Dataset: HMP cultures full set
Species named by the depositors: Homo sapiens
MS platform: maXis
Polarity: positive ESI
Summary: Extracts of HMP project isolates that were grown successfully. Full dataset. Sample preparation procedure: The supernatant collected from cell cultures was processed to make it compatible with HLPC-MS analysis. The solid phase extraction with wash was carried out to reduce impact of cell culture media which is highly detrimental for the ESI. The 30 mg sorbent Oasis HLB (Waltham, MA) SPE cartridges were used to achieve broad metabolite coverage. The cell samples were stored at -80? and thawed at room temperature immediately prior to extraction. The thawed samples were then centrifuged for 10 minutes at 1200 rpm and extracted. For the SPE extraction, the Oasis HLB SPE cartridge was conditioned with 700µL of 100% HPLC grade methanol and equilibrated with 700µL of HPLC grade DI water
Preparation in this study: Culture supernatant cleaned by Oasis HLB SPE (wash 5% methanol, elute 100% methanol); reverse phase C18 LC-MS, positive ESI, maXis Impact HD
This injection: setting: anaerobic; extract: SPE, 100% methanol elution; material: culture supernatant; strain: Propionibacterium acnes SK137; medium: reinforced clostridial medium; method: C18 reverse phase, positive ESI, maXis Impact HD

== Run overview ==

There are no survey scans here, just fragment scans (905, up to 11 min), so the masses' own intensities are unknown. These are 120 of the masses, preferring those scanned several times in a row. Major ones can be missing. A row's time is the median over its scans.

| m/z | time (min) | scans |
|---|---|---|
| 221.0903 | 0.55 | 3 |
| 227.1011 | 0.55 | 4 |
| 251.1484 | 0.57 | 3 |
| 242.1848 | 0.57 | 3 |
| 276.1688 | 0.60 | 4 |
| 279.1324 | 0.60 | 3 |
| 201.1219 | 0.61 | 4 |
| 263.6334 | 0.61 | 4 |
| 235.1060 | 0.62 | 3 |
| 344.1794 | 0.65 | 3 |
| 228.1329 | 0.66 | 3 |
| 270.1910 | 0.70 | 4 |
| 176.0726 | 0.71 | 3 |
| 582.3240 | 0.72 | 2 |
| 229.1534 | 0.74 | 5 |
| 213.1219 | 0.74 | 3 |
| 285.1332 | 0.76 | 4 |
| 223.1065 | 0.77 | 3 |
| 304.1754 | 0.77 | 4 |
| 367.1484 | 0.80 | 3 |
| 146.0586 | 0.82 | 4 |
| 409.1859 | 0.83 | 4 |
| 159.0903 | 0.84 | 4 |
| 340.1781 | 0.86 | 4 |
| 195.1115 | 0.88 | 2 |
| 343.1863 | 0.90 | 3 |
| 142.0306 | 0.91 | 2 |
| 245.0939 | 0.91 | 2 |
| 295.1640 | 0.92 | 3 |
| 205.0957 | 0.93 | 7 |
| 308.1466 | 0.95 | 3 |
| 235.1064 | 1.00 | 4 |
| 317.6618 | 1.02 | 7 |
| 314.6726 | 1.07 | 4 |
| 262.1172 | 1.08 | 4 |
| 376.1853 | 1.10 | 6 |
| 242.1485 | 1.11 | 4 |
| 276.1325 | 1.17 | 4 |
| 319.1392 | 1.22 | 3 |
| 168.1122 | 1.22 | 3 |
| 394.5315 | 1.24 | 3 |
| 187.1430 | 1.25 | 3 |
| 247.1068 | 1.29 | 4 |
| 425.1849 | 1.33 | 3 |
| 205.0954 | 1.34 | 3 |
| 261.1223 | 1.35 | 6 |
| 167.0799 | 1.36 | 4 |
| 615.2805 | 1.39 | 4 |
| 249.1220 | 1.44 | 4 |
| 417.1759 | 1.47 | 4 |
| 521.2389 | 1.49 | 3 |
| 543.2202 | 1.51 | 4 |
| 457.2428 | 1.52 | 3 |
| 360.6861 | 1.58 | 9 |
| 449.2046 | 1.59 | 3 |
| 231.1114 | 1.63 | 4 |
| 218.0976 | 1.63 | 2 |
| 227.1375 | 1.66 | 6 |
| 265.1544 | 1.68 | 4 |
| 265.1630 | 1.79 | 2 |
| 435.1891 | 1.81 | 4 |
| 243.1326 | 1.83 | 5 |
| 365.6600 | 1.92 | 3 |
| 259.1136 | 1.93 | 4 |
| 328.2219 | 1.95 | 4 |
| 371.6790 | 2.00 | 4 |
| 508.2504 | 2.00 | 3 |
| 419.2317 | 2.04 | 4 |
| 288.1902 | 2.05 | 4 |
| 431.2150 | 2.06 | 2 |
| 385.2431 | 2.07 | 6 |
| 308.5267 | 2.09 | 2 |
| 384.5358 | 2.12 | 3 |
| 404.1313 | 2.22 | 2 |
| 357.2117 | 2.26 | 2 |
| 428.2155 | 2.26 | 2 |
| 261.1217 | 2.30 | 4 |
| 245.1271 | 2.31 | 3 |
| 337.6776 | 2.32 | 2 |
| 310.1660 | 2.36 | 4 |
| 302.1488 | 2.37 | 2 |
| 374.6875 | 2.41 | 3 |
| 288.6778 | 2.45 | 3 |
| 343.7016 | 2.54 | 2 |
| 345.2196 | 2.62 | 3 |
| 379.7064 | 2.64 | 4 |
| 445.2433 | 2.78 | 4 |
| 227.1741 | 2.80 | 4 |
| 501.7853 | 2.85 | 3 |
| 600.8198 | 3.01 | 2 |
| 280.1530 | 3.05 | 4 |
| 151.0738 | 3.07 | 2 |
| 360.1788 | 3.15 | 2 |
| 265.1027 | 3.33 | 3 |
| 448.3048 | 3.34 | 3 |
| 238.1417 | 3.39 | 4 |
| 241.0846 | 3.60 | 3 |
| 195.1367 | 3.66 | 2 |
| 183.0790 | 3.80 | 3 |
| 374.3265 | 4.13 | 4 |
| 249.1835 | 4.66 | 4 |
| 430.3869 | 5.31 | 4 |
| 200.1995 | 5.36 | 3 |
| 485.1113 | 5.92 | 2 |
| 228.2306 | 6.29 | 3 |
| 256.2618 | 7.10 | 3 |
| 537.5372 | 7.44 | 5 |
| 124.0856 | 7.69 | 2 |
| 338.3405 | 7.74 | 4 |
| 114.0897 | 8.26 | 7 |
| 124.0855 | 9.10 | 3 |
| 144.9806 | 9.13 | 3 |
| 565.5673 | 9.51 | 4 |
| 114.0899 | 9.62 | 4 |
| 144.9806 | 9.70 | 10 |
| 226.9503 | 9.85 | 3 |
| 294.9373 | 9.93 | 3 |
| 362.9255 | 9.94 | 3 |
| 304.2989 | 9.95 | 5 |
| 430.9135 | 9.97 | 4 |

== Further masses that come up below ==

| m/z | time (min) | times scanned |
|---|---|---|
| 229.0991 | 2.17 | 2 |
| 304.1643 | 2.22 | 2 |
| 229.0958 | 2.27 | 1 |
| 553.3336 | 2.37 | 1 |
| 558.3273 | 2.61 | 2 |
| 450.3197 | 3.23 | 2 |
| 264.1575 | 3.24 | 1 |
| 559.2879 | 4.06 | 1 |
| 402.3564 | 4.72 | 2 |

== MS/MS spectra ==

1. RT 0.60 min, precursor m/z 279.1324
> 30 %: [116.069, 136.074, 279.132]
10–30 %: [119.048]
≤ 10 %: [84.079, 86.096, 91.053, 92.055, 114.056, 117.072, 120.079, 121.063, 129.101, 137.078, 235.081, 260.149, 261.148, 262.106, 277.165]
[M+H]+, C14H18N2O4, NC(Cc1ccc(O)cc1)C(=O)N1CCCC1C(=O)O, tyrosyl-proline [level 2]. (Organic acids and derivatives / Carboxylic acids and derivatives).
Peak formulas, by exact mass:
279.132 precursor
262.106 C14H16NO4+ loss of NH3
136.074 C8H10NO+ tyrosine immonium
121.063 C8H9O+
119.048 C8H7O+
116.069 C5H10NO2+ (piece *N1CCCC1C(=O)O)
91.053 C7H7+ benzyl/tropylium
86.096 C5H12N+

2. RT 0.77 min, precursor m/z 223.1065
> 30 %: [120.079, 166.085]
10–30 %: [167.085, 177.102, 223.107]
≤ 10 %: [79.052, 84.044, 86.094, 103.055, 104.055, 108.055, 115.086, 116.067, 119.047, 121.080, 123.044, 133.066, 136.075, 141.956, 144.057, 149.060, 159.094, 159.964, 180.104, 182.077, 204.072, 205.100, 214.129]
Likely Glycyl-phenylalanine, NCC(=O)NC(Cc1ccccc1)C(=O)O or a close isomer (C11H14N2O3, [M+H]+). Class: Carboxylic acids and derivatives. This scan alone may not settle the call.
Peak formulas, by exact mass:
223.107 precursor
177.102 C10H13N2O+ loss of CH2O2
166.085 C9H12NO2+ loss of C2H3NO

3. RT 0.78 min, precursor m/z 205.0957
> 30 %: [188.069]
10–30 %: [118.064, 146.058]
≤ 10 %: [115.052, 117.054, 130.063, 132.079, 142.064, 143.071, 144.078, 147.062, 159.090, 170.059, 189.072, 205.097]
Tryptophan, C11H12N2O2, [M+H]+, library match (level 2). SMILES NC(Cc1c[nH]c2ccccc12)C(=O)O Ambiguous: O=C(O)CNCc1c[nH]c2ccccc12 fits too. (Organoheterocyclic compounds > Indoles and derivatives).
Peak formulas, by exact mass:
205.097 precursor
188.069 C11H10NO2+ loss of NH3
170.059 C11H8NO+ loss of H2O + NH3
159.090 C10H11N2+ loss of CH2O2
146.058 C9H8NO+ loss of C2H5NO
142.064 C10H8N+ loss of CH5NO2
118.064 C8H8N+ loss of C3H5NO2

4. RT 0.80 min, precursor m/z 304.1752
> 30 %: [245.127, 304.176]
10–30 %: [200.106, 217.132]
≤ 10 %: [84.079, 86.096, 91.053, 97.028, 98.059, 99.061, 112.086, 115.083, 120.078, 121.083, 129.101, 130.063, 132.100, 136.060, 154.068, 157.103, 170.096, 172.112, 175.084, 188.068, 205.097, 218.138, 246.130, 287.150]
Likely N=C(N)NCCCC1NC(=O)C(Cc2ccccc2)NC1=O or a close isomer (C15H21N5O2, [M+H]+). Class: Carboxylic acids and derivatives.
Peak formulas, by exact mass:
304.176 precursor
287.150 C15H19N4O2+ loss of NH3
245.127 C14H17N2O2+ loss of CH5N3
217.132 C13H17N2O+ loss of C2H5N3O
200.106 C13H14NO+
175.084 C8H9N5+•
172.112 C12H14N+
136.060 C5H6N5+
91.053 C7H7+
86.096 C5H12N+

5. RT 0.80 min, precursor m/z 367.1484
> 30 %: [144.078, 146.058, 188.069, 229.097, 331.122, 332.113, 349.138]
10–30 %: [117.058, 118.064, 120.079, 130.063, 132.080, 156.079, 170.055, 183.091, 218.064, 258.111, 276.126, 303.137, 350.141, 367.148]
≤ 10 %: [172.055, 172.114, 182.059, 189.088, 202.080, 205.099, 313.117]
Likely 1-beta-D-Glucopyranosyl-L-tryptophan, NC(Cc1cn(C2OC(CO)C(O)C(O)C2O)c2ccccc12)C(=O)O or a close isomer (C17H22N2O7, [M+H]+).
Peak formulas, by exact mass:
367.148 precursor
349.138 C17H21N2O6+ loss of H2O
332.113 C17H18NO6+ loss of H2O + NH3
313.117 C17H17N2O4+ loss of 3 H2O
258.111 C15H16NO3+
229.097 C13H13N2O2+
218.064 C8H12NO6+
188.069 C11H10NO2+
183.091 C12H11N2+
182.059 C12H8NO+
156.079 C11H10N+
146.058 C9H8NO+
132.080 C9H10N+
118.064 C8H8N+
117.058 C8H7N+•

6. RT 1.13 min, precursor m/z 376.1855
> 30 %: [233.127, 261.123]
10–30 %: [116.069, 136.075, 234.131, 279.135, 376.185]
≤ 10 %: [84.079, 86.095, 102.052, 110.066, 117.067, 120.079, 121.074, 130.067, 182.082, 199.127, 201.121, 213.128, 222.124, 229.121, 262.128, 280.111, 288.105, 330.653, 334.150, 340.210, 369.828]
Likely Pro-Tyr-Pro, O=C(NC(Cc1ccc(O)cc1)C(=O)N1CCCC1C(=O)O)C1CCCN1 or a close isomer (C19H25N3O5, [M+H]+).
Peak formulas, by exact mass:
376.185 precursor
279.135 C17H17N3O+•
261.123 C14H17N2O3+
233.127 C13H17N2O2+
136.075 C8H10NO+
116.069 C5H10NO2+

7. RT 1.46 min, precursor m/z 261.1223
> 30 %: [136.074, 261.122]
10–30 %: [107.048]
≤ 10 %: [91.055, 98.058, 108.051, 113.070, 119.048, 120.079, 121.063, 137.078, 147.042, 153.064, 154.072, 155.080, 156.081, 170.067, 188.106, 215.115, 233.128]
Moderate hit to cyclo(tyrosyl-prolyl), O=C1C(Cc2ccc(O)cc2)N=C(O)C2CCCN12; C14H16N2O3 as [M+H]+. The formula is firmer than the structure. Compound class: Organic acids and derivatives / Carboxylic acids and derivatives.
Peak formulas, by exact mass:
261.122 precursor
233.128 C13H17N2O2+ loss of CO
188.106 C12H14NO+ loss of C2H3NO2
154.072 C7H10N2O2+•
147.042 C9H7O2+
136.074 C8H10NO+
119.048 C8H7O+
113.070 C5H9N2O+
107.048 C7H7O+
91.055 C7H7+

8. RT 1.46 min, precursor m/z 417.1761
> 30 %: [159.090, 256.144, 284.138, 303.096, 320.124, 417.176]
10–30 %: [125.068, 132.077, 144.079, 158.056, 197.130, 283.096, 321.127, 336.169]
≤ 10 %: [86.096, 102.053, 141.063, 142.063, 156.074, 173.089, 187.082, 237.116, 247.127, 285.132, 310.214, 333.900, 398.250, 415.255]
Likely O=C(O)CC(NC(=O)C(Cc1c[nH]c2ccccc12)NC(=O)C1CCCN1)C(=O)O or a close isomer (C20H24N4O6, [M+H]+).
Peak formulas, by exact mass:
417.176 precursor
320.124 C15H18N3O5+ loss of C5H7NO
303.096 C15H15N2O5+
284.138 C16H18N3O2+
256.144 C15H18N3O+
247.127 C10H19N2O5+
187.082 C6H11N4O3+
159.090 C10H11N2+
158.056 C5H8N3O3+
132.077 C4H10N3O2+
86.096 C5H12N+

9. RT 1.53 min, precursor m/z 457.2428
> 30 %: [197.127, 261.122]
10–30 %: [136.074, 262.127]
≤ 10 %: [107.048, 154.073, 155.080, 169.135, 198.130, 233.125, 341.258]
Tentatively Mabetailiamide, CC(C)C1NC(=O)C2CCCN2C(=O)C(Cc2ccc(O)cc2)NC(=O)C2CCCN2C1=O or a related isomer (C24H32N4O5, [M+H]+). Class: Carboxylic acids and derivatives.
Peak formulas, by exact mass:
261.122 C14H17N2O3+
197.127 C10H17N2O2+
155.080 C7H11N2O2+

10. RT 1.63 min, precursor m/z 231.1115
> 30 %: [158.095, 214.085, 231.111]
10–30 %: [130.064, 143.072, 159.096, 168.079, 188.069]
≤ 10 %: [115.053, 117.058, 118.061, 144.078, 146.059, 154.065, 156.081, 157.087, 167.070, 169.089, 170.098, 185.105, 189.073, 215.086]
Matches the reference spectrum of Tetrahydroharman-3-carboxylic acid. Formula C13H14N2O2, ion [M+H]+, structure CC1NC(C(=O)O)Cc2c1[nH]c1ccccc21. Belongs to Alkaloids and derivatives > Harmala alkaloids.
Peak formulas, by exact mass:
231.111 precursor
214.085 C13H12NO2+ loss of NH3
188.069 C11H10NO2+ loss of C2H5N
156.081 C11H10N+ loss of C2H5NO2
154.065 C11H8N+ loss of C2H7NO2
146.059 C9H8NO+ loss of C4H7NO
143.072 C10H9N+•
130.064 C9H8N+ indolylmethyl (quinolinium)

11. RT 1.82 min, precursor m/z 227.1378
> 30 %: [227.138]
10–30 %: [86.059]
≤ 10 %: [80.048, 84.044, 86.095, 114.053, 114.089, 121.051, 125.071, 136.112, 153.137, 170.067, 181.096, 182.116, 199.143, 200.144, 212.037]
C11H18N2O3, [M+H]+: cyclo(L-Leu-L-4-Hyp) or an isomer (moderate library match). C(C(C)C)C1NC(=O)C2CC(O)CN2C1=O. (Organic acids and derivatives > Carboxylic acids and derivatives).
Peak formulas, by exact mass:
227.138 precursor
199.143 C10H19N2O2+ loss of CO
182.116 C10H16NO2+ loss of CH3NO
170.067 C7H10N2O3+•
153.137 C9H17N2+ loss of C2H2O3
136.112 C9H14N+ loss of C2H5NO3
86.095 C5H12N+
86.059 C4H8NO+
80.048 C5H6N+

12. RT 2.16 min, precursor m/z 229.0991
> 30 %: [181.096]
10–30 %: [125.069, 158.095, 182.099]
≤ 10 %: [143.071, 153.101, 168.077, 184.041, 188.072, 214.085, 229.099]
Tentatively cyclo(methionylpropyl), CSCCC1NC(=O)C2CCCN2C1=O or a related isomer (C10H16N2O2S, [M+H]+). Class: Carboxylic acids and derivatives.
Peak formulas, by exact mass:
229.099 precursor
181.096 C9H13N2O2+ loss of CH4S
125.069 C6H9N2O+

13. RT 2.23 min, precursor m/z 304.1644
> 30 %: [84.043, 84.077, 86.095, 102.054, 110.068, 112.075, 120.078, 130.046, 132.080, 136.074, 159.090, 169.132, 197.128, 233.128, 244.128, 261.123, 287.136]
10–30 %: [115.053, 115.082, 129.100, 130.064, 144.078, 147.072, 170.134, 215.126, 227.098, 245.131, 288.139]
Tentatively Val-trp, CC(C)C(N)C(=O)NC(Cc1c[nH]c2ccccc12)C(=O)O or a related isomer (C16H21N3O3, [M+H]+).
Peak formulas, by exact mass:
287.136 C16H19N2O3+ loss of NH3
261.123 C14H17N2O3+ loss of C2H5N
233.128 C13H17N2O2+ loss of C3H5NO
197.128 C10H17N2O2+
169.132 C9H17N2O+
159.090 C10H11N2+
132.080 C9H10N+
130.064 C9H8N+
115.053 C9H7+
112.075 C6H10NO+
102.054 C4H8NO2+
84.043 C4H6NO+
Possible structures for C16H21N3O3 [M+H]+ (probability):
0.19 Val-trp, CC(C)C(N)C(=O)NC(Cc1c[nH]c2ccccc12)C(=O)O
0.17 tryptophylvaline, CC(C)C(NC(=O)C(N)Cc1c[nH]c2ccccc12)C(=O)O
0.64 not listed

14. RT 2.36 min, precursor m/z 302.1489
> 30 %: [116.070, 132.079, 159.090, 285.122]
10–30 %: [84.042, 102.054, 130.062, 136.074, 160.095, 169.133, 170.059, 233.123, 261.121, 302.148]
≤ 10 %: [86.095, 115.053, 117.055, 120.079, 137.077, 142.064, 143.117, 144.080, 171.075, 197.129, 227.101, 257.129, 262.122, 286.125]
trp-pro, NC(Cc1c[nH]c2ccccc12)C(=O)N1CCCC1C(=O)O or a close isomer (C16H19N3O3, [M+H]+). Class: Carboxylic acids and derivatives.
Peak formulas, by exact mass:
302.148 precursor
285.122 C16H17N2O3+ loss of NH3
261.121 C14H17N2O3+ loss of C2H3N
257.129 C15H17N2O2+ loss of CH3NO
197.129 C10H17N2O2+
171.075 C7H11N2O3+
170.059 C11H8NO+
144.080 C10H10N+
143.117 C7H15N2O+
142.064 C10H8N+
120.079 C8H10N+
117.055 C5H9O3+
116.070 C5H10NO2+
115.053 C9H7+
102.054 C4H8NO2+
86.095 C5H12N+

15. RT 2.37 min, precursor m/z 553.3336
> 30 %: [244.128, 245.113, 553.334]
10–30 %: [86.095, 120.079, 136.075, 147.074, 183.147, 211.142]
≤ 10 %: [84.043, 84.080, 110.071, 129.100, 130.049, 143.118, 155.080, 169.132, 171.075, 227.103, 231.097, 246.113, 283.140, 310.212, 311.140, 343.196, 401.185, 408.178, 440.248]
Tentatively CC(C)CC(N)C(=O)N1CCCC1C(=O)NC(C(=O)N1CCCC1C(=O)NC(CCC(N)=O)C(=O)O)C(C)C or a related isomer (C26H44N6O7, [M+H]+).
Peak formulas, by exact mass:
553.334 precursor
440.248 C20H34N5O6+
343.196 C15H27N4O5+
310.212 C16H28N3O3+
283.140 C12H19N4O4+
244.128 C10H18N3O4+
211.142 C9H17N5O+•
171.075 C7H11N2O3+
136.075 C8H10NO+
130.049 C5H8NO3+
120.079 C8H10N+
84.080 C5H10N+

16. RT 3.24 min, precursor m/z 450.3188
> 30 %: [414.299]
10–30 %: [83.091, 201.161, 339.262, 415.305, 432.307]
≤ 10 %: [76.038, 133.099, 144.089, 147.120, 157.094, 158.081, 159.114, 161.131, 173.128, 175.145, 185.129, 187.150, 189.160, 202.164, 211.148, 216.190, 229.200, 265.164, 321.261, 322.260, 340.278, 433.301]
Glycoursodeoxycholic acid, CC(CCC(=O)NCC(=O)O)C1CCC2C3C(O)CC4CC(O)CCC4(C)C3CCC12C or a close isomer (C26H43NO5, [M+H]+). Class: Steroids and steroid derivatives. This scan alone may not settle the call.
Peak formulas, by exact mass:
432.307 C26H42NO4+ loss of H2O
415.305 C26H41NO3+•
414.299 C26H40NO3+ loss of 2 H2O
322.260 C16H36NO5+
321.261 C17H37O5+
211.148 C16H19+
161.131 C12H17+
158.081 C7H12NO3+
76.038 C2H6NO2+
Possible structures for C26H43NO5 [M+H]+ (probability):
0.36 Glycoursodeoxycholic acid, CC(CCC(=O)NCC(=O)O)C1CCC2C3C(O)CC4CC(O)CCC4(C)C3CCC12C
0.06 glycodeoxycholic acid, CC(CCC(=O)NCC(=O)O)C1CCC2C3CCC4CC(O)CCC4(C)C3CC(O)C12C
0.05 Glycohyodeoxycholic acid, CC(CCC(=O)NCC(=O)O)C1CCC2C3CC(O)C4CC(O)CCC4(C)C3CCC12C
0.53 not listed

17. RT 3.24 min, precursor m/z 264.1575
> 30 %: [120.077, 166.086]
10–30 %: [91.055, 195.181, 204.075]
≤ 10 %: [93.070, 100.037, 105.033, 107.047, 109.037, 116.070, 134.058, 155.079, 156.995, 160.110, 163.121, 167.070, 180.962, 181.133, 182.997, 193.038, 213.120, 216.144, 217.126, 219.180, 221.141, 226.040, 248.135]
Tentatively Phe-C6:0, CCCCCC(=O)NC(Cc1ccccc1)C(=O)O or a related isomer (C15H21NO3, [M+H]+). Class: Carboxylic acids and derivatives.
Peak formulas, by exact mass:
167.070 C9H11O3+ loss of C6H11N
166.086 C9H12NO2+ loss of C6H10O
116.070 C5H10NO2+
105.033 C7H5O+
93.070 C7H9+
Possible structures for C15H21NO3 [M+H]+ (probability):
0.14 Phe-C6:0, CCCCCC(=O)NC(Cc1ccccc1)C(=O)O
0.04 2-(4-methylpentanoylamino)-3-phenylpropanoic acid, CC(C)CCC(=O)NC(Cc1ccccc1)C(=O)O
0.82 not listed

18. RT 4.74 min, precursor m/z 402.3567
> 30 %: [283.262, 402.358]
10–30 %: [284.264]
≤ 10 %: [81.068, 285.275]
Likely 2-hexadecanoyloxyethyl-bis(2-hydroxyethyl)-methylazanium, CCCCCCCCCCCCCCCC(=O)OCC[N+](C)(CCO)CCO or a close isomer (C23H48NO4, [M]+).
Peak formulas, by exact mass:
402.358 precursor
283.262 C18H35O2+

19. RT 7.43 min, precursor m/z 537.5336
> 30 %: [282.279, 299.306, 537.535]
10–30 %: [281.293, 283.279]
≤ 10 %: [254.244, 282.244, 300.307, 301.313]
Tentatively N-[2-(hexadecanoylamino)ethyl]hexadecanamide, CCCCCCCCCCCCCCCC(=O)NCCNC(=O)CCCCCCCCCCCCCCC or a related isomer (C34H68N2O2, [M+H]+). Class: Fatty Acyls.
Peak formulas, by exact mass:
537.535 precursor
299.306 C18H39N2O+
282.279 C18H36NO+
281.293 C18H37N2+

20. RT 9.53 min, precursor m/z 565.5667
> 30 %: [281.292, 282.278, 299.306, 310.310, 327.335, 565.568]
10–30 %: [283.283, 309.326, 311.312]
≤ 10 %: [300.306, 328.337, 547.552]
Likely N-[2-(hexadecanoylamino)ethyl]octadecanamide, CCCCCCCCCCCCCCCCCC(=O)NCCNC(=O)CCCCCCCCCCCCCCC or a close isomer (C36H72N2O2, [M+H]+). Class: Fatty Acyls.
Peak formulas, by exact mass:
565.568 precursor
327.335 C20H43N2O+
310.310 C20H40NO+
309.326 C20H41N2+
299.306 C18H39N2O+
282.278 C18H36NO+
281.292 C18H37N2+

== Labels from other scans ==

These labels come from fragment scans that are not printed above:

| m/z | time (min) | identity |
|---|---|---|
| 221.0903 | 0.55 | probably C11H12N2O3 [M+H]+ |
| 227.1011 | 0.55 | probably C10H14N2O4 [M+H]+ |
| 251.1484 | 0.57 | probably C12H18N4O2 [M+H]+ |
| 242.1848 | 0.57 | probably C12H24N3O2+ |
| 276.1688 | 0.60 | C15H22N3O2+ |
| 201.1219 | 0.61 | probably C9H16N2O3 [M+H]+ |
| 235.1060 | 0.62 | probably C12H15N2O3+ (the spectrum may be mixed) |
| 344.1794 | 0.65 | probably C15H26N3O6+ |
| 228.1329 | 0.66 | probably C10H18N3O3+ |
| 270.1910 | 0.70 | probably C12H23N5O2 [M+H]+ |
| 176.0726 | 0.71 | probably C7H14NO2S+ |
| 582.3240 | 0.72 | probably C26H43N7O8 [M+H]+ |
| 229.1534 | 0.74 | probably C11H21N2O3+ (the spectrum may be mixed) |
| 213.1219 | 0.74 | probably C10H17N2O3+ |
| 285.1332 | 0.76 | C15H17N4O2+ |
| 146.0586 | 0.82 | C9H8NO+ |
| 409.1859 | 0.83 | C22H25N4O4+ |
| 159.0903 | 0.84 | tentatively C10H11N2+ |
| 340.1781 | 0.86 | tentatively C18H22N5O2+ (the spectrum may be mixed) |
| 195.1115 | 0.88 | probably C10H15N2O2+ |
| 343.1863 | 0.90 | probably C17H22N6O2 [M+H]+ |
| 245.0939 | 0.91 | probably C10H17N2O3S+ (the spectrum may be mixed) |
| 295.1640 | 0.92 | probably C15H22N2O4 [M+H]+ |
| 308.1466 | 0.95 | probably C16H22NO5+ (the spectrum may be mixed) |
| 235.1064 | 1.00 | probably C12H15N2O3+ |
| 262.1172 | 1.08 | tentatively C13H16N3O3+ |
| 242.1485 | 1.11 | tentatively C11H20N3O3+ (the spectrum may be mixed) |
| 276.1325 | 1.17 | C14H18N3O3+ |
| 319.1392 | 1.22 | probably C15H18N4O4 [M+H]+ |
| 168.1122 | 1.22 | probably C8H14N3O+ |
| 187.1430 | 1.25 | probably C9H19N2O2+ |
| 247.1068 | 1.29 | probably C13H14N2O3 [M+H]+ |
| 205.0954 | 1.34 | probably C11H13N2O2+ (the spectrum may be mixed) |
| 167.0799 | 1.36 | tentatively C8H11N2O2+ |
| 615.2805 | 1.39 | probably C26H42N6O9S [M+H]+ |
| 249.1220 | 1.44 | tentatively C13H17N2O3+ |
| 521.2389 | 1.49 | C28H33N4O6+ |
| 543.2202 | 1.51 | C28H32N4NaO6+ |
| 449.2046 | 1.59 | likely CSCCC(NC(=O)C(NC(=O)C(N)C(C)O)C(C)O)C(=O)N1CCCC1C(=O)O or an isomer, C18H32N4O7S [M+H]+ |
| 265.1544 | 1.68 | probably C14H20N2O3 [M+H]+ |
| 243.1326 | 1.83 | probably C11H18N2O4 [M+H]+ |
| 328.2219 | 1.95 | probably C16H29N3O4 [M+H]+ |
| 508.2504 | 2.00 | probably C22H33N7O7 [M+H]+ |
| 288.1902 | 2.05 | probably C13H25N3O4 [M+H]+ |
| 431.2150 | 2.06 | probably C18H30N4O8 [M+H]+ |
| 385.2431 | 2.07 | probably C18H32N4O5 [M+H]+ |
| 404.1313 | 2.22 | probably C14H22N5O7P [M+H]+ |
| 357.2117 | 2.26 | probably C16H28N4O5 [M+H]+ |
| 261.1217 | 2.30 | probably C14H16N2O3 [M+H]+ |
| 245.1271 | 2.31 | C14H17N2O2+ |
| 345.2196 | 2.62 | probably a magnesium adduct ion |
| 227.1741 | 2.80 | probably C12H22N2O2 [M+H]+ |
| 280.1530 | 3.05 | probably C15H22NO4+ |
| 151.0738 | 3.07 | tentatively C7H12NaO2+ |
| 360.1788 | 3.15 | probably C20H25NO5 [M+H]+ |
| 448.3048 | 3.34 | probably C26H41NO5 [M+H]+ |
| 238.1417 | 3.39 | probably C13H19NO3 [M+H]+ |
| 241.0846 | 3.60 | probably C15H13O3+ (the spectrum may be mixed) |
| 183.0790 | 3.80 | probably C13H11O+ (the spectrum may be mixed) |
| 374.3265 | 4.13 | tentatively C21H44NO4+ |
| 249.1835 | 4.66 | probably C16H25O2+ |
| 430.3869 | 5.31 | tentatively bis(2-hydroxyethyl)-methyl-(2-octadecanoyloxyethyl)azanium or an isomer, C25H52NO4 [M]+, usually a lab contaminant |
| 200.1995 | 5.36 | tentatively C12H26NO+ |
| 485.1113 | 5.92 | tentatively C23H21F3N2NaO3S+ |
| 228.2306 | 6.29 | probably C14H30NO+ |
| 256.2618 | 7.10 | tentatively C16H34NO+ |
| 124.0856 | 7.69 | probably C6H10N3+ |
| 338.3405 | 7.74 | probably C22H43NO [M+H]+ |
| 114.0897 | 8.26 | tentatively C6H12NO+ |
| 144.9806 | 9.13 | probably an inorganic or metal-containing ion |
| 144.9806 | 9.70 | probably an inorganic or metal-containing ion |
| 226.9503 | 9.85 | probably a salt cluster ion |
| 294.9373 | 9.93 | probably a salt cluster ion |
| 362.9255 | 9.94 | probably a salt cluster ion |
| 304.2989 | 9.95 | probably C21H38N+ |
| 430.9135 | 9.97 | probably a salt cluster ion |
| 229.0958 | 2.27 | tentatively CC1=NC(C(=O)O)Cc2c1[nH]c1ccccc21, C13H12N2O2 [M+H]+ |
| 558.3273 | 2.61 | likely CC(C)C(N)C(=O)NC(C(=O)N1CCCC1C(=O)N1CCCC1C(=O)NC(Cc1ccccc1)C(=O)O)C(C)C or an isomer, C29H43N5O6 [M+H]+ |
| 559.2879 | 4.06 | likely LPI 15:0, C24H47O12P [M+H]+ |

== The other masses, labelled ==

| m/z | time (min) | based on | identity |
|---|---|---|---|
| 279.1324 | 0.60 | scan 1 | putatively tyrosyl-proline, C14H18N2O4 [M+H]+ |
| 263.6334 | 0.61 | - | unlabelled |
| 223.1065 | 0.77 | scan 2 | likely Glycyl-phenylalanine or an isomer, C11H14N2O3 [M+H]+ |
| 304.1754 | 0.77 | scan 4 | likely N=C(N)NCCCC1NC(=O)C(Cc2ccccc2)NC1=O or an isomer, C15H21N5O2 [M+H]+ |
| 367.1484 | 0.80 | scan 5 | likely 1-beta-D-Glucopyranosyl-L-tryptophan or an isomer, C17H22N2O7 [M+H]+ |
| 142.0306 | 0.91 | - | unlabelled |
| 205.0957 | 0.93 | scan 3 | putatively Tryptophan or an isomer, C11H12N2O2 [M+H]+ |
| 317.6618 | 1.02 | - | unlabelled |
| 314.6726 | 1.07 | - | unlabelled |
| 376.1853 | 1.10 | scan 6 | likely Pro-Tyr-Pro or an isomer, C19H25N3O5 [M+H]+ |
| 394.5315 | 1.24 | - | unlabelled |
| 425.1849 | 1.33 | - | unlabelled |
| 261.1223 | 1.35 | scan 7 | tentatively cyclo(tyrosyl-prolyl) or an isomer, C14H16N2O3 [M+H]+ |
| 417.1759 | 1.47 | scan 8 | likely O=C(O)CC(NC(=O)C(Cc1c[nH]c2ccccc12)NC(=O)C1CCCN1)C(=O)O or an isomer, C20H24N4O6 [M+H]+ |
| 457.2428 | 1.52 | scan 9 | tentatively Mabetailiamide or an isomer, C24H32N4O5 [M+H]+ |
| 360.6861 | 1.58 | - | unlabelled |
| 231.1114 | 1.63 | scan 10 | putatively Tetrahydroharman-3-carboxylic acid, C13H14N2O2 [M+H]+ |
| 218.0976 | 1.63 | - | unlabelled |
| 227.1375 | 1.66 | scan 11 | tentatively cyclo(L-Leu-L-4-Hyp) or an isomer, C11H18N2O3 [M+H]+ |
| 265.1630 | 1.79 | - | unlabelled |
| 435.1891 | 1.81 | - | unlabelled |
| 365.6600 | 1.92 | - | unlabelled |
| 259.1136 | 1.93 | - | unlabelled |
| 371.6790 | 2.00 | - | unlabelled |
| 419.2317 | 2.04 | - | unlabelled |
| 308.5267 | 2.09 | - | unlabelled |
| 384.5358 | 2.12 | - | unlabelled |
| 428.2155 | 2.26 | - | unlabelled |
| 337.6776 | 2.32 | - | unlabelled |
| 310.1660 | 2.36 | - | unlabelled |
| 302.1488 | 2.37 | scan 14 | trp-pro or an isomer, C16H19N3O3 [M+H]+ |
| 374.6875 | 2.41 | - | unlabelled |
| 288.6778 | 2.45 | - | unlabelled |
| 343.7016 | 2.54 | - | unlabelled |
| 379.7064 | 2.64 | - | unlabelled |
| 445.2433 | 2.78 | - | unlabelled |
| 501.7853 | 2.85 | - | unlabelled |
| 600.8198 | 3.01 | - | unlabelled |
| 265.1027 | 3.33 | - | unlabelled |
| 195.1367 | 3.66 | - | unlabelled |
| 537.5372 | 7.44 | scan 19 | tentatively N-[2-(hexadecanoylamino)ethyl]hexadecanamide or an isomer, C34H68N2O2 [M+H]+, usually a lab contaminant |
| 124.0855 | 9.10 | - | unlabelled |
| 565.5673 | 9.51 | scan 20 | likely N-[2-(hexadecanoylamino)ethyl]octadecanamide or an isomer, C36H72N2O2 [M+H]+, usually a lab contaminant |
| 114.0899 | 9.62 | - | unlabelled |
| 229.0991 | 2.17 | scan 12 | tentatively cyclo(methionylpropyl) or an isomer, C10H16N2O2S [M+H]+ |
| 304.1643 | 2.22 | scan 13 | tentatively Val-trp or an isomer, C16H21N3O3 [M+H]+ |
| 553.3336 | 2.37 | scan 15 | tentatively CC(C)CC(N)C(=O)N1CCCC1C(=O)NC(C(=O)N1CCCC1C(=O)NC(CCC(N)=O)C(=O)O)C(C)C or an isomer, C26H44N6O7 [M+H]+ |
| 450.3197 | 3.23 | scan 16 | likely Glycoursodeoxycholic acid or an isomer, C26H43NO5 [M+H]+ |
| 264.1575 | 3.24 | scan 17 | tentatively Phe-C6:0 or an isomer, C15H21NO3 [M+H]+ |
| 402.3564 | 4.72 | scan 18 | likely 2-hexadecanoyloxyethyl-bis(2-hydroxyethyl)-methylazanium or an isomer, C23H48NO4 [M]+, usually a lab contaminant |

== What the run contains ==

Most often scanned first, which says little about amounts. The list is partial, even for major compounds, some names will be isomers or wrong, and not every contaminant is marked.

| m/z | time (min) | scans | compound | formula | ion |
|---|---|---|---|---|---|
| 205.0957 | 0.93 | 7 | putatively Tryptophan or an isomer | C11H12N2O2 | [M+H]+ |
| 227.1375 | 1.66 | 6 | tentatively cyclo(L-Leu-L-4-Hyp) or an isomer | C11H18N2O3 | [M+H]+ |
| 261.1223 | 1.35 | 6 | tentatively cyclo(tyrosyl-prolyl) or an isomer | C14H16N2O3 | [M+H]+ |
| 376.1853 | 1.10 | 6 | likely Pro-Tyr-Pro or an isomer | C19H25N3O5 | [M+H]+ |
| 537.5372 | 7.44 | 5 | tentatively N-[2-(hexadecanoylamino)ethyl]hexadecanamide or an isomer, usually a lab contaminant | C34H68N2O2 | [M+H]+ |
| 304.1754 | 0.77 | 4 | likely N=C(N)NCCCC1NC(=O)C(Cc2ccccc2)NC1=O or an isomer | C15H21N5O2 | [M+H]+ |
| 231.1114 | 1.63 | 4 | putatively Tetrahydroharman-3-carboxylic acid | C13H14N2O2 | [M+H]+ |
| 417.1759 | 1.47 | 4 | likely O=C(O)CC(NC(=O)C(Cc1c[nH]c2ccccc12)NC(=O)C1CCCN1)C(=O)O or an isomer | C20H24N4O6 | [M+H]+ |
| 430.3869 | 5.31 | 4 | tentatively bis(2-hydroxyethyl)-methyl-(2-octadecanoyloxyethyl)azanium or an isomer, usually a lab contaminant | C25H52NO4 | [M]+ |
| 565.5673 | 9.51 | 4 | likely N-[2-(hexadecanoylamino)ethyl]octadecanamide or an isomer, usually a lab contaminant | C36H72N2O2 | [M+H]+ |
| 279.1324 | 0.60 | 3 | putatively tyrosyl-proline | C14H18N2O4 | [M+H]+ |
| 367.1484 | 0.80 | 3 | likely 1-beta-D-Glucopyranosyl-L-tryptophan or an isomer | C17H22N2O7 | [M+H]+ |
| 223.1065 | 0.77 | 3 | likely Glycyl-phenylalanine or an isomer | C11H14N2O3 | [M+H]+ |
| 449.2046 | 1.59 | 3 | likely CSCCC(NC(=O)C(NC(=O)C(N)C(C)O)C(C)O)C(=O)N1CCCC1C(=O)O or an isomer | C18H32N4O7S | [M+H]+ |
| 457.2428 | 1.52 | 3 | tentatively Mabetailiamide or an isomer | C24H32N4O5 | [M+H]+ |
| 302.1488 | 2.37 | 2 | trp-pro or an isomer | C16H19N3O3 | [M+H]+ |
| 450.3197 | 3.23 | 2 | likely Glycoursodeoxycholic acid or an isomer | C26H43NO5 | [M+H]+ |
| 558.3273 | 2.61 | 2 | likely CC(C)C(N)C(=O)NC(C(=O)N1CCCC1C(=O)N1CCCC1C(=O)NC(Cc1ccccc1)C(=O)O)C(C)C or an isomer | C29H43N5O6 | [M+H]+ |
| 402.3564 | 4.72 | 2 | likely 2-hexadecanoyloxyethyl-bis(2-hydroxyethyl)-methylazanium or an isomer, usually a lab contaminant | C23H48NO4 | [M]+ |
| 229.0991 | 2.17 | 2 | tentatively cyclo(methionylpropyl) or an isomer | C10H16N2O2S | [M+H]+ |
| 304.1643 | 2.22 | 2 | tentatively Val-trp or an isomer | C16H21N3O3 | [M+H]+ |
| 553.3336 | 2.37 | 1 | tentatively CC(C)CC(N)C(=O)N1CCCC1C(=O)NC(C(=O)N1CCCC1C(=O)NC(CCC(N)=O)C(=O)O)C(C)C or an isomer | C26H44N6O7 | [M+H]+ |
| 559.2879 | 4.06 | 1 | likely LPI 15:0 | C24H47O12P | [M+H]+ |
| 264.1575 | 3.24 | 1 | tentatively Phe-C6:0 or an isomer | C15H21NO3 | [M+H]+ |
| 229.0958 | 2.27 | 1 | tentatively CC1=NC(C(=O)O)Cc2c1[nH]c1ccccc21 | C13H12N2O2 | [M+H]+ |